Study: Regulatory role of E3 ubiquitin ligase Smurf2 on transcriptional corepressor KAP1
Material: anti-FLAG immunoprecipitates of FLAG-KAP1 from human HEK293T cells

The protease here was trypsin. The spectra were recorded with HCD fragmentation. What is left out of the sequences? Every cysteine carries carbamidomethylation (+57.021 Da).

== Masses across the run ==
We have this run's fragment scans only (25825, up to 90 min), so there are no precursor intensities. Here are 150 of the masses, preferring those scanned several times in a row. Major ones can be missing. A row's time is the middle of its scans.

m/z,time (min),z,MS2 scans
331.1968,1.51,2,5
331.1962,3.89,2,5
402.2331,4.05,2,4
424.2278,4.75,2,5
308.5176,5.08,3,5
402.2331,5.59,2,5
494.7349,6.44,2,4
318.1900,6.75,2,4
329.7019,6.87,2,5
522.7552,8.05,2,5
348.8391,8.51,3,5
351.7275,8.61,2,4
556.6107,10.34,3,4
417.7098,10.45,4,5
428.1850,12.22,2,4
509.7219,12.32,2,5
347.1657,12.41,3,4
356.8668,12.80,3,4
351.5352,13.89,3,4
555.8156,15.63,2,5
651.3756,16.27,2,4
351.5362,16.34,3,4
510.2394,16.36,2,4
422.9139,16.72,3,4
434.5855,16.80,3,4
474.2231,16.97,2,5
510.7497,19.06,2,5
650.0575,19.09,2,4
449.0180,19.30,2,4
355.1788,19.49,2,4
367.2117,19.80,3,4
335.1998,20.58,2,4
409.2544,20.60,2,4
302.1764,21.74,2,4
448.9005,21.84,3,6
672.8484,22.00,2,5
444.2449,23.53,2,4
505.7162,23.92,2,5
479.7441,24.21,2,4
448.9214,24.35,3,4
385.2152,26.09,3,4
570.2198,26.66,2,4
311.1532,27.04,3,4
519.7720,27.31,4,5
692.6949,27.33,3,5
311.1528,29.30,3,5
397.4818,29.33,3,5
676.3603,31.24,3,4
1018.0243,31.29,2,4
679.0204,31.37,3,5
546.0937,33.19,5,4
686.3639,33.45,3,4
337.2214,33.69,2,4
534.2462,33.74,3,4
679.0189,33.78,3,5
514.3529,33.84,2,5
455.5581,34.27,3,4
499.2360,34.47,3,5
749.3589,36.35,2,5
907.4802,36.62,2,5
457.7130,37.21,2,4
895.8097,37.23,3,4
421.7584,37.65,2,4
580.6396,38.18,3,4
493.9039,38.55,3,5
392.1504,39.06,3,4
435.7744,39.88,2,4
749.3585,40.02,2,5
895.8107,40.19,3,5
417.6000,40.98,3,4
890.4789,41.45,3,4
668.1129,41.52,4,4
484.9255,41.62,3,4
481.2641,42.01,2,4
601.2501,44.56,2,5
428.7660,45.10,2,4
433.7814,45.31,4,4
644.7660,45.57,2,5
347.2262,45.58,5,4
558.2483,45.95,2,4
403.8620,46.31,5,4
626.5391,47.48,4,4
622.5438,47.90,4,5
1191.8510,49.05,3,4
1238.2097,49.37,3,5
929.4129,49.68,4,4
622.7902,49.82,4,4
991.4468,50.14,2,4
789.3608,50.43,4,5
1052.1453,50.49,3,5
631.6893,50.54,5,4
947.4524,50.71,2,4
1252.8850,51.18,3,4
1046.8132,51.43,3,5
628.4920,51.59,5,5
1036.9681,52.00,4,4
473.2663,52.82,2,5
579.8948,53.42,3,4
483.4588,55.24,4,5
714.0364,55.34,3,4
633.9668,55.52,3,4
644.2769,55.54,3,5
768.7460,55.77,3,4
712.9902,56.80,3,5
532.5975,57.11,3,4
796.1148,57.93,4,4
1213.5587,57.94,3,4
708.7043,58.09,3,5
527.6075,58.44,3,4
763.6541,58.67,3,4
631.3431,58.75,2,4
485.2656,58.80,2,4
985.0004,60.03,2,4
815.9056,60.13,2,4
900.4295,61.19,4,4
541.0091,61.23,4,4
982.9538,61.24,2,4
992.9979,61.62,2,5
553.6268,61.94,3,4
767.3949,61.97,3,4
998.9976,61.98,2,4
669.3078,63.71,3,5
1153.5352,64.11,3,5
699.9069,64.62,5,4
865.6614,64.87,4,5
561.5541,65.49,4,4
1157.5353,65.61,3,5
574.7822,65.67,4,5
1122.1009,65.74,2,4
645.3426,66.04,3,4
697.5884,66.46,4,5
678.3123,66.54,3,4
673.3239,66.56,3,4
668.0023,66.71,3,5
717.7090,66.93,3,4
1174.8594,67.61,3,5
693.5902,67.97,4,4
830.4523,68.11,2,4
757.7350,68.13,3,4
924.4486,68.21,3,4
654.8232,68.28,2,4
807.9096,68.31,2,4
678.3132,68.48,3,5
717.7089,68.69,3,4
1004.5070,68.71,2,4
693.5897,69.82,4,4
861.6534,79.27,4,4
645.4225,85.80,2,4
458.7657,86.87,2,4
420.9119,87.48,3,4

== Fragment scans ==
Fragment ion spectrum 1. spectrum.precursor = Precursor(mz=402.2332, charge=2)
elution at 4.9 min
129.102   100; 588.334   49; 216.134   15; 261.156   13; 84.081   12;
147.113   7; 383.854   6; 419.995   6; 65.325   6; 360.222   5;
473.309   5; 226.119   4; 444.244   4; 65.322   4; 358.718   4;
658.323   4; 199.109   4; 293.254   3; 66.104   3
Annotated peaks: y1 147.11 | y2 261.16 | y3 360.22 | y4 473.31 | y5 588.33 | y6^2+ 358.72 | b2 216.13 | b4 444.24 | y1-H2O 129.10 | b2-NH3 199.11 | imm K-NH3 84.08
Match: SKDIVNK 0.99

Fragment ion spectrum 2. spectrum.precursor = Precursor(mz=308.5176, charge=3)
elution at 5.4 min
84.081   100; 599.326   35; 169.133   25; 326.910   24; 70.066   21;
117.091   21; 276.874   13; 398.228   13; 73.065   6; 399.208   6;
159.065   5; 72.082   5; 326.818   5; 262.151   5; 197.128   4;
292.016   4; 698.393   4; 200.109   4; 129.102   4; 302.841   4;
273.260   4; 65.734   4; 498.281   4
Annotated peaks: y2 262.15 | y3 399.21 | y3^2+ 200.11 | y4 498.28 | y5 599.33 | y6 698.39 | y7^2+ 398.23 | parent-NH3^3+ 302.84 | imm P 70.07 | imm V 72.08 | imm K-NH3 84.08
Match: KPVTVHSR 0.99

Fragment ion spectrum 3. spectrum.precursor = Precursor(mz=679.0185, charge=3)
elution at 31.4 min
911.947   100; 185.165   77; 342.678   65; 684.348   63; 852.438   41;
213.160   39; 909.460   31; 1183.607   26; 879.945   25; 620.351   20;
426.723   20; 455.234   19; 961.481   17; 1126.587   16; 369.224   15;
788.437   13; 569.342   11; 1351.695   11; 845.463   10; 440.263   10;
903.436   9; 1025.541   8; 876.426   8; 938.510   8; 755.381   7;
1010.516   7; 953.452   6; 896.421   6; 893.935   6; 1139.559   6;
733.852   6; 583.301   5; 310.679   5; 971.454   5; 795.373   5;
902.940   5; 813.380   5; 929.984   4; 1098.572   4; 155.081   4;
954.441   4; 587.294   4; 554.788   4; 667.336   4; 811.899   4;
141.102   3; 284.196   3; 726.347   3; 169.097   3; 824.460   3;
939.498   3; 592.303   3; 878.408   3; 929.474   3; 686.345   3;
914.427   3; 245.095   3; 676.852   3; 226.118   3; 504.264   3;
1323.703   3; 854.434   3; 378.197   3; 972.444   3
Annotated peaks: y3 369.22 | y4 440.26 | y5 587.29 | y6 684.35 | y6^2+ 342.68 | y7 755.38 | y7^2+ 378.20 | y8 852.44 | y8^2+ 426.72 | y9 909.46 | y9^2+ 455.23 | y10 1010.52 | y15^2+ 733.85 | y16^2+ 811.90 | y17^2+ 876.43 | y18^2+ 911.95 | y19^2+ 961.48 | b2 213.16 | b3 284.20 | b5 569.34 | b8 824.46 | b9 938.51 | b10 1025.54 | b11 1126.59 | b12 1183.61 | b12^2+ 592.30 | b14 1351.70 | y6-CH4SO 620.35 | y6-CH4SO^2+ 310.68 | y8-CH4SO 788.44 | y9-CH4SO 845.46 | y18-CH4SO^2+ 879.95 | y18-H2O^2+ 902.94 | y18-NH3^2+ 903.44 | b10-H2O^2+ 504.26 | b11-H2O^2+ 554.79 | b12-H2O^2+ 583.30 | a2 185.17 | a14 1323.70 | internal PA-CO 141.10 | internal PG 155.08 | internal PA 169.10 | internal GPA 226.12 | internal PM[Oxidation] 245.10
Match: IVAERPGTNSTGPAPM[Oxidation]APPR 0.99

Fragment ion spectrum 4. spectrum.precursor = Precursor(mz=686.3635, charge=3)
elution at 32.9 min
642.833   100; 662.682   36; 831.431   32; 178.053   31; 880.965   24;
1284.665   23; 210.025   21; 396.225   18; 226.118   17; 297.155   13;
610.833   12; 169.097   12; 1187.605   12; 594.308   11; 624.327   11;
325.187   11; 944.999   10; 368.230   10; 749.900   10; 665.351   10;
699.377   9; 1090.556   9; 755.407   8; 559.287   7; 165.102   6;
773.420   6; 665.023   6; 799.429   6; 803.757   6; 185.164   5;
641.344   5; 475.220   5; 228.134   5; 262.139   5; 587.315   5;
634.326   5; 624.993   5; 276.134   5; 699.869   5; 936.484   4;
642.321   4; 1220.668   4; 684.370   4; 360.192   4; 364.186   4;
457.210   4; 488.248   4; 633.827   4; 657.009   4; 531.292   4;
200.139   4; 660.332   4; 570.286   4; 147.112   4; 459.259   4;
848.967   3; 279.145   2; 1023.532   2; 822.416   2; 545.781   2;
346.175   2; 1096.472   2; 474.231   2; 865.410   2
Annotated peaks: y1 147.11 | y2 262.14 | y7 865.41 | y9 1090.56 | y9^2+ 545.78 | y10 1187.61 | y10^2+ 594.31 | y11 1284.67 | y11^2+ 642.83 | y12^2+ 699.38 | y13^2+ 749.90 | y14^2+ 831.43 | y15^2+ 880.97 | y16^2+ 945.00 | y17^3+ 662.68 | b2 169.10 | b3 297.16 | b4 396.23 | b5 559.29 | b6 660.33 | b7 773.42 | y8-H2O^2+ 488.25 | y11-CH4SO 1220.67 | y11-CH4SO^2+ 610.83 | y11-H2O^2+ 633.83 | y11-NH3^2+ 634.33 | y14-CH4SO^2+ 799.43 | y15-CH4SO^2+ 848.97 | y16-NH3^2+ 936.48 | b3-H2O 279.15 | b6-H2O 642.32 | b7-H2O 755.41 | a4 368.23 | a5 531.29 | internal AK 200.14 | internal PQ 226.12 | internal QV 228.13 | internal PQV 325.19 | internal VYT-H2O 346.18 | internal VYT 364.19
Match: APQVYTIPPPKEQM[Oxidation]AKDK 0.99

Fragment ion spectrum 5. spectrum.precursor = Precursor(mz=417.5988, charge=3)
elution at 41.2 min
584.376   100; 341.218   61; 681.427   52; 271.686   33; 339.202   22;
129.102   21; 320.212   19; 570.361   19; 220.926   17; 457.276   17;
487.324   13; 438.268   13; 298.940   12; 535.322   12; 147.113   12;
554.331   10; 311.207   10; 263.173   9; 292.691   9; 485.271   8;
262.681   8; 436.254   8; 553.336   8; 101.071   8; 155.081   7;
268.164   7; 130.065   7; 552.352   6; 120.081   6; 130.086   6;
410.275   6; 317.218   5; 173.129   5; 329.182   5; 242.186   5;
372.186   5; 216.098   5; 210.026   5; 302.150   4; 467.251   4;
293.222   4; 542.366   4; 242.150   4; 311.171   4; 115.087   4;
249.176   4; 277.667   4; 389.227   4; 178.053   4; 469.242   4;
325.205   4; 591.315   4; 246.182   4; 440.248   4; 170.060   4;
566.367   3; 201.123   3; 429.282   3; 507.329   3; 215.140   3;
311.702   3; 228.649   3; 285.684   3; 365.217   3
Annotated peaks: y1 147.11 | y2 246.18 | y3 317.22 | y5 487.32 | y6 584.38 | y6^2+ 292.69 | y7 681.43 | y7^2+ 341.22 | b2 242.19 | b4 457.28 | b5 570.36 | b5^2+ 285.68 | y1-H2O 129.10 | y1-NH3 130.09 | b4-NH3 440.25 | b5-H2O 552.35 | b5-NH3 553.34 | b6-H2O^2+ 325.21 | a4 429.28 | a5 542.37 | internal PG 155.08 | internal SL-CO 173.13 | internal SL 201.12 | internal QS 216.10 | internal GLA 242.15 | internal PGL 268.16 | internal QSL-H2O 311.17 | internal QSL 329.18 | internal PGLA 339.20 | internal LPPG 365.22 | internal PPGLA 436.25 | internal PGLAV 438.27 | internal PPGLAV 535.32 | imm Q 101.07
Match: LKQSLPPGLAVK 0.98

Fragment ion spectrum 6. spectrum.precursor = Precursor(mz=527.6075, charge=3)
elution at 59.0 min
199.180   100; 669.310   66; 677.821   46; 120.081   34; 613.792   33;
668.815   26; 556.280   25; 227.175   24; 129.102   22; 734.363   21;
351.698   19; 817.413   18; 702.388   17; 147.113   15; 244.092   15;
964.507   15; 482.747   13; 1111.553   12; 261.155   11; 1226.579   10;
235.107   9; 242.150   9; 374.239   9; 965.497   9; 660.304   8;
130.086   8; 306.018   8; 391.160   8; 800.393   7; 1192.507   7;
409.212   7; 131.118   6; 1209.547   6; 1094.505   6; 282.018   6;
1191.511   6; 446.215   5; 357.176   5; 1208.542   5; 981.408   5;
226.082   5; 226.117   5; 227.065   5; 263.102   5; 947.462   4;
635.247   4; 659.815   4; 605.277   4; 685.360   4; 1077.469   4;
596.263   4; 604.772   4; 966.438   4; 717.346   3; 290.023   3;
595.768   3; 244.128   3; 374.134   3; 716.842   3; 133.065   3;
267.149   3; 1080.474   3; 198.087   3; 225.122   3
Annotated peaks: y1 147.11 | y2 261.16 | y3 374.24 | y6 702.39 | y6^2+ 351.70 | y7 817.41 | y7^2+ 409.21 | y8^2+ 482.75 | y9 1111.55 | y9^2+ 556.28 | y10 1226.58 | y10^2+ 613.79 | y11^2+ 677.82 | y12^2+ 734.36 | b2 227.18 | y1-H2O 129.10 | y1-NH3 130.09 | y2-NH3 244.13 | y6-NH3 685.36 | y7-NH3 800.39 | y8-NH3 947.46 | y10-NH3 1209.55 | y10-NH3^2+ 605.28 | y11-H2O^2+ 668.82 | y11-NH3^2+ 669.31 | a2 199.18 | internal DF-CO 235.11 | internal LQ 242.15 | internal QD 244.09 | internal DF 263.10 | internal LQD 357.18 | internal QDF 391.16 | imm F 120.08
Match: LLQDFFN[Deamidated]GRDLNK 0.99

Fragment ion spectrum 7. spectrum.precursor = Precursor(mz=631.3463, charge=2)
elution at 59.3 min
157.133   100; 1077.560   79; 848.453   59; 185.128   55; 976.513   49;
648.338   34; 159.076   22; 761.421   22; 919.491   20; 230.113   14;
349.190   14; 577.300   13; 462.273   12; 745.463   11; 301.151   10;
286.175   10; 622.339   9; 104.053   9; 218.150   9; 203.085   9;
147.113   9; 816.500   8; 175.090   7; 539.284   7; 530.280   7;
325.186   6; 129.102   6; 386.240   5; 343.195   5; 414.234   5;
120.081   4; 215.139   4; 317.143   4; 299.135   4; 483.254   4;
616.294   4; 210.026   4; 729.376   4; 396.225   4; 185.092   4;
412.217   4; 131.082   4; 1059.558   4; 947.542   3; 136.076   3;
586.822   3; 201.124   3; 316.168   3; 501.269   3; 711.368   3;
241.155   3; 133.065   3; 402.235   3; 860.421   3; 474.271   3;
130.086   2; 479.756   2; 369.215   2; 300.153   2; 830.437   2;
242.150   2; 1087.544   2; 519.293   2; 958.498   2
Annotated peaks: y1 147.11 | y2 218.15 | y3 349.19 | y4 462.27 | y5 577.30 | y6 648.34 | y7 761.42 | y8 848.45 | y9 919.49 | y10 976.51 | y11 1077.56 | y11^2+ 539.28 | b2 185.13 | b3 286.18 | b4 343.20 | b5 414.23 | b6 501.27 | y1-H2O 129.10 | y1-NH3 130.09 | y2-NH3 201.12 | y8-H2O 830.44 | y10-H2O 958.50 | y10-H2O^2+ 479.76 | y11-H2O 1059.56 | y11-H2O^2+ 530.28 | y12-H2O^2+ 586.82 | b4-H2O 325.19 | b5-H2O 396.23 | b6-H2O 483.25 | a2 157.13 | a5 386.24 | parent-H2O^2+ 622.34 | internal TG-CO 131.08 | internal TG 159.08 | internal MA-CO 175.09 | internal MA 203.09 | internal IT 215.14 | internal TGA 230.11 | internal LAD 300.15 | internal IMA 316.17 | internal TGAS 317.14 | imm M 104.05
Match: AITGASLADIMAK 0.99

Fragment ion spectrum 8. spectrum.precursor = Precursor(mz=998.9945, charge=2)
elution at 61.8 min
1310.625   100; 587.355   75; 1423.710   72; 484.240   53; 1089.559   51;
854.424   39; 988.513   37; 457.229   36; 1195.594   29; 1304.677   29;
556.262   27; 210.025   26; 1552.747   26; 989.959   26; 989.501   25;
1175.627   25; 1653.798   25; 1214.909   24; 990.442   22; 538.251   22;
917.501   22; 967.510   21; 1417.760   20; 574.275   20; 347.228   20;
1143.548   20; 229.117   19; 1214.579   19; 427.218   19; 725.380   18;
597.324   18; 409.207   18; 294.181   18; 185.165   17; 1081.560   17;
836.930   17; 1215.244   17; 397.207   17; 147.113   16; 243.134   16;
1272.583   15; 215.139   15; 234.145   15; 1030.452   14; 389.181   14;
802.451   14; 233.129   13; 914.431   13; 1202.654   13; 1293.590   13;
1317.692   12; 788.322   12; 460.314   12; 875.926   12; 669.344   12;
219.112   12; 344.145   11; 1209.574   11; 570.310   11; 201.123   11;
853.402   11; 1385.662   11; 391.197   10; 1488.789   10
Annotated peaks: y1 147.11 | y3 397.21 | y4 484.24 | y5 597.32 | y6 725.38 | y7 854.42 | y8 967.51 | y9 1081.56 | y10 1195.59 | y11 1310.63 | y12 1423.71 | y13 1552.75 | y14 1653.80 | b2 243.13 | b5 574.28 | b10 1143.55 | b11 1272.58 | y11-NH3 1293.59 | b4-H2O 427.22 | b5-H2O 556.26 | b6-H2O 669.34 | a2 215.14 | internal IS 201.12 | internal ID 229.12
Match: ELTTEIDNNIEQISSYK 0.99

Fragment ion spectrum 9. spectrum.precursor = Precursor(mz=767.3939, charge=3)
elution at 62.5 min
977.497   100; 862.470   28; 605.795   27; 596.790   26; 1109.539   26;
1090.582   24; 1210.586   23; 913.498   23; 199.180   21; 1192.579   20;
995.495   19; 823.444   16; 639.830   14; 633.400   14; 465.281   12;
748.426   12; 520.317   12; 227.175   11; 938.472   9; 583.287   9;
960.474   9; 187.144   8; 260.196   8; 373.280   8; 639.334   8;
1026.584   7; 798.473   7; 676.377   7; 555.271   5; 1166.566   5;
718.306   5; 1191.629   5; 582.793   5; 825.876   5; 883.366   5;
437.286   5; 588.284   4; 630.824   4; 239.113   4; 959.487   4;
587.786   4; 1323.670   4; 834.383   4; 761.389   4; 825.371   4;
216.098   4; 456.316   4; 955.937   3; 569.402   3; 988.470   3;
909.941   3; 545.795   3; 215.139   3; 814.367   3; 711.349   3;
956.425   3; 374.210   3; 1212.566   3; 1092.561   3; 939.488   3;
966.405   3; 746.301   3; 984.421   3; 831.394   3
Annotated peaks: y2 260.20 | y3 373.28 | y3^2+ 187.14 | y4 520.32 | y5 633.40 | y6 748.43 | y7 862.47 | y8 977.50 | y9 1090.58 | y9^2+ 545.80 | y10 1191.63 | b2 227.18 | b4 465.28 | b6 676.38 | b7 823.44 | b8 938.47 | b9 995.50 | b10 1109.54 | b10^2+ 555.27 | b11 1210.59 | b11^2+ 605.80 | b12 1323.67 | b15^2+ 834.38 | y4-CH4SO 456.32 | y5-CH4SO 569.40 | y7-CH4SO 798.47 | y8-CH4SO 913.50 | y8-H2O 959.49 | y8-NH3 960.47 | y9-CH4SO 1026.58 | b11-H2O 1192.58 | b11-H2O^2+ 596.79 | b15-NH3^2+ 825.88 | b17-NH3^2+ 955.94 | a2 199.18 | a4 437.29 | parent-H2O^3+ 761.39 | internal IT 215.14 | internal NT 216.10 | internal TH 239.11 | internal IM[Oxidation]L 374.21
Match: IITHPNFN[Deamidated]GNTLDNDIM[Oxidation]LIK 0.99

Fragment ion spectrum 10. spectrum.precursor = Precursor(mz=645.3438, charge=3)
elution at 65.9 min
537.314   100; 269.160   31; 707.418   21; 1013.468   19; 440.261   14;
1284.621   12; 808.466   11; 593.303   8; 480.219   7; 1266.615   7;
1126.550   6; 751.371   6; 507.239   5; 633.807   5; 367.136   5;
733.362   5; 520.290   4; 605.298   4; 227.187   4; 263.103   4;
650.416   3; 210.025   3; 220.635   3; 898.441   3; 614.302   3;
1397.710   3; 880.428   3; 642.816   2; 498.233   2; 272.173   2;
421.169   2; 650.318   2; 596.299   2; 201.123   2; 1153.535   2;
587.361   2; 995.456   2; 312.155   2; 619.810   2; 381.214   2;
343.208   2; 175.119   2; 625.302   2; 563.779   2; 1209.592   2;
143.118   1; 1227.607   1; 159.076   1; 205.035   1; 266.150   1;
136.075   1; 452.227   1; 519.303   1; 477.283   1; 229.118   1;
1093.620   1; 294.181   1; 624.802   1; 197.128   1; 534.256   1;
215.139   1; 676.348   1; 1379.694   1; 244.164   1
Annotated peaks: y1 175.12 | y2 272.17 | y3 343.21 | y4 440.26 | y4^2+ 220.64 | y5 537.31 | y5^2+ 269.16 | y7 707.42 | y8 808.47 | b3 367.14 | b4 480.22 | b5 593.30 | b7 751.37 | b8 898.44 | b9 1013.47 | b9^2+ 507.24 | b10 1126.55 | b10^2+ 563.78 | b11 1227.61 | b11^2+ 614.30 | b12 1284.62 | b12^2+ 642.82 | b13 1397.71 | y5-NH3 520.29 | b7-H2O 733.36 | b8-H2O 880.43 | b9-H2O 995.46 | b9-H2O^2+ 498.23 | b11-H2O 1209.59 | b11-H2O^2+ 605.30 | b12-H2O 1266.62 | b12-H2O^2+ 633.81 | b13-H2O 1379.69 | a4 452.23 | internal GT 159.08 | internal LT-H2O 197.13 | internal DL-CO 201.12 | internal LT 215.14 | internal DL 229.12 | internal FD 263.10 | internal PPA 266.15 | internal GTFD 421.17
Match: DNHLLGTFDLTGIPPAPR 0.99

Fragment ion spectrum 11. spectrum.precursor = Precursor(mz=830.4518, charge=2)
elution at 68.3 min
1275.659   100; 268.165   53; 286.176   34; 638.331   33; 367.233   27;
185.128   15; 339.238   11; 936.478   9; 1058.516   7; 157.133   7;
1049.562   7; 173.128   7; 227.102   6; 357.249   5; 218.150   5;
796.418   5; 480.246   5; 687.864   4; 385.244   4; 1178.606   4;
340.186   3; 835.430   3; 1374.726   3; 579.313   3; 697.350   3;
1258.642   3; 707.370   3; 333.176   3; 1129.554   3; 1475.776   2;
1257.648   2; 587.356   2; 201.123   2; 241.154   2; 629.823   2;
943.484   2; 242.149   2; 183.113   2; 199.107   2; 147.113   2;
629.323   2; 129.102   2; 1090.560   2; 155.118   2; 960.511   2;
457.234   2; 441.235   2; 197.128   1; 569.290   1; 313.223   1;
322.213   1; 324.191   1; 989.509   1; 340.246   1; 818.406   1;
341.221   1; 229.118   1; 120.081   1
Annotated peaks: y1 147.11 | y2 218.15 | y3 333.18 | y4 480.25 | y5 579.31 | y6 707.37 | y7 835.43 | y8 936.48 | y9 1049.56 | y10 1178.61 | y11 1275.66 | y11^2+ 638.33 | y12 1374.73 | y12^2+ 687.86 | y13 1475.78 | b2 185.13 | b3 286.18 | b4 385.24 | y1-H2O 129.10 | y2-NH3 201.12 | y7-NH3 818.41 | y11-H2O 1257.65 | y11-H2O^2+ 629.32 | y11-NH3^2+ 629.82 | b3-H2O 268.17 | b4-H2O 367.23 | a2 157.13 | a4 357.25 | internal VP 197.13 | internal PE-CO 199.11 | internal PE 227.10 | internal PEL 340.19 | internal PELT 441.24 | internal PELTQ 569.29 | internal PELTQQ 697.35 | imm F 120.08 | y11-H2O 13C 1258.64
Match: ALTVPELTQQVFDAK 0.99

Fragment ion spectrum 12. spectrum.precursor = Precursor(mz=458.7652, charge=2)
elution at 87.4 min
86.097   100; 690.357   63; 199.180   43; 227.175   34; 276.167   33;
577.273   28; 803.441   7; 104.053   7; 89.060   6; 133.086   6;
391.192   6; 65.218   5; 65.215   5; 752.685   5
Annotated peaks: y2 276.17 | y3 391.19 | y4 577.27 | y5 690.36 | y6 803.44 | b2 227.18 | a2 199.18 | imm L/I 86.10
Match: ILLWDTR 0.99

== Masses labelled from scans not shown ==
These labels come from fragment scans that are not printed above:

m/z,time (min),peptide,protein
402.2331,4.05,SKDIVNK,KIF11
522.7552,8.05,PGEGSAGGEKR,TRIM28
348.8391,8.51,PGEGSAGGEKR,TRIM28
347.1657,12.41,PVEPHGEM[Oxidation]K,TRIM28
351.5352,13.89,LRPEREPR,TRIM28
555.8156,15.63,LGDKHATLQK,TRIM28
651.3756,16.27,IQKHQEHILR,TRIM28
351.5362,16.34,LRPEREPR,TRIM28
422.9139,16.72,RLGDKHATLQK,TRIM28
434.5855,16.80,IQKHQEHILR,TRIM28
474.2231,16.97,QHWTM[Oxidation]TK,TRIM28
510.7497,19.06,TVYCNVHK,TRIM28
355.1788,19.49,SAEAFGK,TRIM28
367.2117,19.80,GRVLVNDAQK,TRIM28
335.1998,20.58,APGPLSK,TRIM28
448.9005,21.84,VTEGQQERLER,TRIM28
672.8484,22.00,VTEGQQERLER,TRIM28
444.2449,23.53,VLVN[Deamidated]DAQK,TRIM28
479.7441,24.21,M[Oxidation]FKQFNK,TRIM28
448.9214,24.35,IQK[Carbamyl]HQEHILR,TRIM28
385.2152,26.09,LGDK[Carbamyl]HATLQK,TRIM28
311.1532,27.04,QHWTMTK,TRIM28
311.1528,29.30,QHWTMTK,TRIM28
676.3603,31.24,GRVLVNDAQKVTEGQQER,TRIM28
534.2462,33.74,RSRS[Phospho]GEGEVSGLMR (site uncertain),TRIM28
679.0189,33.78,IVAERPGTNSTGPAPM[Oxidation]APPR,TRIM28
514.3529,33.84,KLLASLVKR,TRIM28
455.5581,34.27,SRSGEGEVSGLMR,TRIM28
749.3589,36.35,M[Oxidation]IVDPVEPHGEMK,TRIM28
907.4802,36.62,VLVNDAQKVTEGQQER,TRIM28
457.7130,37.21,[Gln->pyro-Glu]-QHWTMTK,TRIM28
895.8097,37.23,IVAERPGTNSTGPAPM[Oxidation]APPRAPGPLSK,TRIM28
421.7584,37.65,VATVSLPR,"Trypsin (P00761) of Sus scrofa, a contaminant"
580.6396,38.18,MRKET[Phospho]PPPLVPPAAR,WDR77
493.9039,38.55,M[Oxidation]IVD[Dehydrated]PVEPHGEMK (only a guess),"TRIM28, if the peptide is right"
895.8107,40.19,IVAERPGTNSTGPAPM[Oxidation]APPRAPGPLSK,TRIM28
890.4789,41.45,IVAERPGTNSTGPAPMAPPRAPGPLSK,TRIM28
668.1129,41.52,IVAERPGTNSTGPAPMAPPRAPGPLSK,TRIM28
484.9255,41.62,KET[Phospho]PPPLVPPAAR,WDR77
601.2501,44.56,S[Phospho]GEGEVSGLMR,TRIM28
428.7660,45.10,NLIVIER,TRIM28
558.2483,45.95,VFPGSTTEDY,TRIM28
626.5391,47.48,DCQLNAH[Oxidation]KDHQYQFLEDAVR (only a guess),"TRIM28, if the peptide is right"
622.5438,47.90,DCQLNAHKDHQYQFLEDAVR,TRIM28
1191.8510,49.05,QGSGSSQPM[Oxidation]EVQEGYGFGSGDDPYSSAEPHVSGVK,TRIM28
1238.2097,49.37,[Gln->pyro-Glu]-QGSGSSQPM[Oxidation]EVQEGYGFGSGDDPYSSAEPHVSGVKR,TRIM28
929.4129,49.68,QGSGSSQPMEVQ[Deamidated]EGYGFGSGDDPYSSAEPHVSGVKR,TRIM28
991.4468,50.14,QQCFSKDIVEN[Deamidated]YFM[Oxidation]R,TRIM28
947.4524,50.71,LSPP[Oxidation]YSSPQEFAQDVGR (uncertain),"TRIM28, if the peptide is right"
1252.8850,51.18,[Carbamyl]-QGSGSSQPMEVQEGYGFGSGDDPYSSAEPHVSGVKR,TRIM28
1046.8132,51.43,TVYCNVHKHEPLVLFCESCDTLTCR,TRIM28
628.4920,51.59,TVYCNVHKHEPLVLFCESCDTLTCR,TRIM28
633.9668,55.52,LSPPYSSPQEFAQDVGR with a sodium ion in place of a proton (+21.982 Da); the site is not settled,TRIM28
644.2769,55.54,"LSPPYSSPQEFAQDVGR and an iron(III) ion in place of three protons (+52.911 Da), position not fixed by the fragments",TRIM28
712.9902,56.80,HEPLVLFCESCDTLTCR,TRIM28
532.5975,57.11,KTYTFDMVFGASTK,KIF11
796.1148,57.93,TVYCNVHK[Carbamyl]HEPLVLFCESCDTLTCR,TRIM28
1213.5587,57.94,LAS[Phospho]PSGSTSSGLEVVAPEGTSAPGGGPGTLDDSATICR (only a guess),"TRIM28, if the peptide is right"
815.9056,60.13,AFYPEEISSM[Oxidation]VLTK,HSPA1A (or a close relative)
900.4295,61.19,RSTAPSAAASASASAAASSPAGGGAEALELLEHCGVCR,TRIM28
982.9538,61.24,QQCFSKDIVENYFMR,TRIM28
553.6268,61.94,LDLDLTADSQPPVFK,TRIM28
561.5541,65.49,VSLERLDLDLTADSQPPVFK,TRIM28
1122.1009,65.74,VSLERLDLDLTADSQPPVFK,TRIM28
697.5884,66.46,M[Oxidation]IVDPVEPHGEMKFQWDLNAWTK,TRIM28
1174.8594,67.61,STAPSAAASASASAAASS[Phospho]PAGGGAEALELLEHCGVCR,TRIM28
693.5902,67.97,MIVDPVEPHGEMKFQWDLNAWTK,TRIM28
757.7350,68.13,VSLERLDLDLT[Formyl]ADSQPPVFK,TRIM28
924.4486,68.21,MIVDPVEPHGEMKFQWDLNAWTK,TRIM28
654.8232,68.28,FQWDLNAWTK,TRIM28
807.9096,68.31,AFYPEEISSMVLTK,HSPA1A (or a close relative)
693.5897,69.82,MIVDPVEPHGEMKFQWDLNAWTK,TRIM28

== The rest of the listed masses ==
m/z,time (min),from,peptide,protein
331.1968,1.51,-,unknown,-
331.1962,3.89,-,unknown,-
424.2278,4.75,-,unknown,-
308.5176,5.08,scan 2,KPVTVHSR,RPL19
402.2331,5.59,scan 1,SKDIVNK,KIF11
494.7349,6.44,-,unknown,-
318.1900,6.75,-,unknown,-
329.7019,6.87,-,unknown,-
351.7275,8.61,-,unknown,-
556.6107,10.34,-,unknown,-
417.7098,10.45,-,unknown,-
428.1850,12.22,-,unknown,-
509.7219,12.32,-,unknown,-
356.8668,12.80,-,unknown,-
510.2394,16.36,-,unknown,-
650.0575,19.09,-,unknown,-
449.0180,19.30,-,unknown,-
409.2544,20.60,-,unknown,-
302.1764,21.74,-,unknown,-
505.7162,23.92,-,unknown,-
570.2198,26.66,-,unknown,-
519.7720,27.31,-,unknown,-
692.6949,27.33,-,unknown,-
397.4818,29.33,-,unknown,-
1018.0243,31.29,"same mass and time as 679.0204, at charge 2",IVAERPGTNSTGPAPM[Oxidation]APPR,TRIM28
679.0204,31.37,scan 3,IVAERPGTNSTGPAPM[Oxidation]APPR,TRIM28
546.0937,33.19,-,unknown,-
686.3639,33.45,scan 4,APQVYTIPPPKEQM[Oxidation]AKDK,-
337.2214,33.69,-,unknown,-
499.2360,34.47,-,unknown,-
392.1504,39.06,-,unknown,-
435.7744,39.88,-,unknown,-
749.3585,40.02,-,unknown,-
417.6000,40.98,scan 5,LKQSLPPGLAVK,RPL38
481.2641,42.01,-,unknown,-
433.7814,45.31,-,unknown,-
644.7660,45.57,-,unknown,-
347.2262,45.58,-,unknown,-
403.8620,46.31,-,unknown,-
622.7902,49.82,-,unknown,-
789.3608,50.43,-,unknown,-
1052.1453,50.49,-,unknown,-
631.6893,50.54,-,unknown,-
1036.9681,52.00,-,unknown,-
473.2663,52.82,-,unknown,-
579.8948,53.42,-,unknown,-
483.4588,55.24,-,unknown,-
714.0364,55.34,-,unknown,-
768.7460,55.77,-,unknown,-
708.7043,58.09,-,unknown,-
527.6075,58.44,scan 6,LLQDFFN[Deamidated]GRDLNK,HSPA1A
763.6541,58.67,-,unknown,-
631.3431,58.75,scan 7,AITGASLADIMAK,RPL24
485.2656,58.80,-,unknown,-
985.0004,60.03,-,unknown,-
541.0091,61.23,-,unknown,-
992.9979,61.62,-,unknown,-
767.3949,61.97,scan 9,IITHPNFN[Deamidated]GNTLDNDIM[Oxidation]LIK,"Trypsin (P00761) of Sus scrofa, a contaminant"
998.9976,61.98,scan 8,ELTTEIDNNIEQISSYK,"KRT10 (or a close relative), a contaminant"
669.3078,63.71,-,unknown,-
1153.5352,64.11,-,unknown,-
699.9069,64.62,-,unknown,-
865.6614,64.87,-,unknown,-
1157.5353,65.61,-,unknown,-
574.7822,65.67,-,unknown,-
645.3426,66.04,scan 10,DNHLLGTFDLTGIPPAPR,HSPA5
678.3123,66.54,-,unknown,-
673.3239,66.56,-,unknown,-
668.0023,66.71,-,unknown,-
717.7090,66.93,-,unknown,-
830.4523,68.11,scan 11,ALTVPELTQQVFDAK,TUBB
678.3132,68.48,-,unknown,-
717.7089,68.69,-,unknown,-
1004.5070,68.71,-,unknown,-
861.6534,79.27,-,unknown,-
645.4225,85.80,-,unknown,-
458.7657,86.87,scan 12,ILLWDTR,WDR77 (or a close relative)
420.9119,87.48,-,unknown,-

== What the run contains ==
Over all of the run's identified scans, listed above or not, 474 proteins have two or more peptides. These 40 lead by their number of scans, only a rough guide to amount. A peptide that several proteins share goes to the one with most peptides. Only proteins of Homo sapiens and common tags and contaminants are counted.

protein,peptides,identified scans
"Transcription intermediary factor 1-beta (TRIM28, Q13263)",382,2760
"Heat shock 70 kDa protein 1A (HSPA1A, P0DMV8)",71,232
"Kinesin-like protein KIF11 (KIF11, P52732)",99,230
"Heat shock cognate 71 kDa protein (HSPA8, P11142)",51,174
"Protein arginine N-methyltransferase 5 (PRMT5, O14744)",45,130
"Methylosome protein WDR77 (WDR77, Q9BQA1)",21,121
"Keratin, type II cytoskeletal 1 (KRT1, P04264), a common contaminant",56,100
"Stress-70 protein, mitochondrial (HSPA9, P38646)",50,100
"Keratin, type I cytoskeletal 10 (KRT10, P13645), a common contaminant",46,87
"Endoplasmic reticulum chaperone BiP (HSPA5, P11021)",44,84
"Tubulin beta chain (TUBB, P07437)",32,84
"Keratin, type I cytoskeletal 9 (KRT9, P35527), a common contaminant",36,77
"Protein phosphatase 1B (PPM1B, O75688)",34,66
"Serine/threonine-protein phosphatase 2A 65 kDa regulatory subunit A alpha isoform (PPP2R1A, P30153)",39,63
"Keratin, type II cytoskeletal 2 epidermal (KRT2, P35908), a common contaminant",48,62
"Chromobox protein homolog 3 (CBX3, Q13185)",21,62
"Immunoglobulin G-binding protein G (spg, P06654, Streptococcus sp.), a common contaminant",17,58
"Serine/threonine-protein kinase 38 (STK38, Q15208)",33,51
"Tubulin alpha-1A chain (TUBA1A, Q71U36) (or a close relative)",27,50
"Serine/threonine-protein phosphatase 2A 55 kDa regulatory subunit B alpha isoform (PPP2R2A, P63151)",27,49
"Nucleolin (NCL, P19338)",38,48
"Zinc finger protein 8 (ZNF8, P17098)",30,47
"RB-associated KRAB zinc finger protein (RBAK, Q9NYW8)",29,43
"Trypsin (P00761, Sus scrofa), a common contaminant",6,42
"E3 ubiquitin-protein ligase SMURF2 (SMURF2, Q9HAU4)",30,39
"Large ribosomal subunit protein uL4 (RPL4, P36578)",29,39
"E3 ubiquitin-protein ligase TRIM33 (TRIM33, Q9UPN9)",31,36
"Zinc finger protein 195 (ZNF195, O14628)",23,36
"Methylosome subunit pICln (CLNS1A, P54105)",8,36
"Albumin (ALB, P02769, Bos taurus), a common contaminant",26,34
"Elongation factor 1-alpha 1 (EEF1A1, P68104) (or a close relative)",21,34
"Probable ATP-dependent RNA helicase DDX41 (DDX41, Q9UJV9)",25,33
"Zinc finger protein 184 (ZNF184, Q99676)",24,32
"Serine/threonine-protein phosphatase 2A catalytic subunit alpha isoform (PPP2CA, P67775)",21,32
"Small ribosomal subunit protein eS1 (RPS3A, P61247)",23,30
"Large ribosomal subunit protein uL3 (RPL3, P39023)",21,30
"BTB/POZ domain-containing protein KCTD5 (KCTD5, Q9NXV2)",15,30
"Pogo transposable element with KRAB domain (POGK, Q9P215)",20,29
"Keratin, type I cytoskeletal 14 (KRT14, P02533), a common contaminant",19,29
"Heat shock 70 kDa protein 4 (HSPA4, P34932)",26,27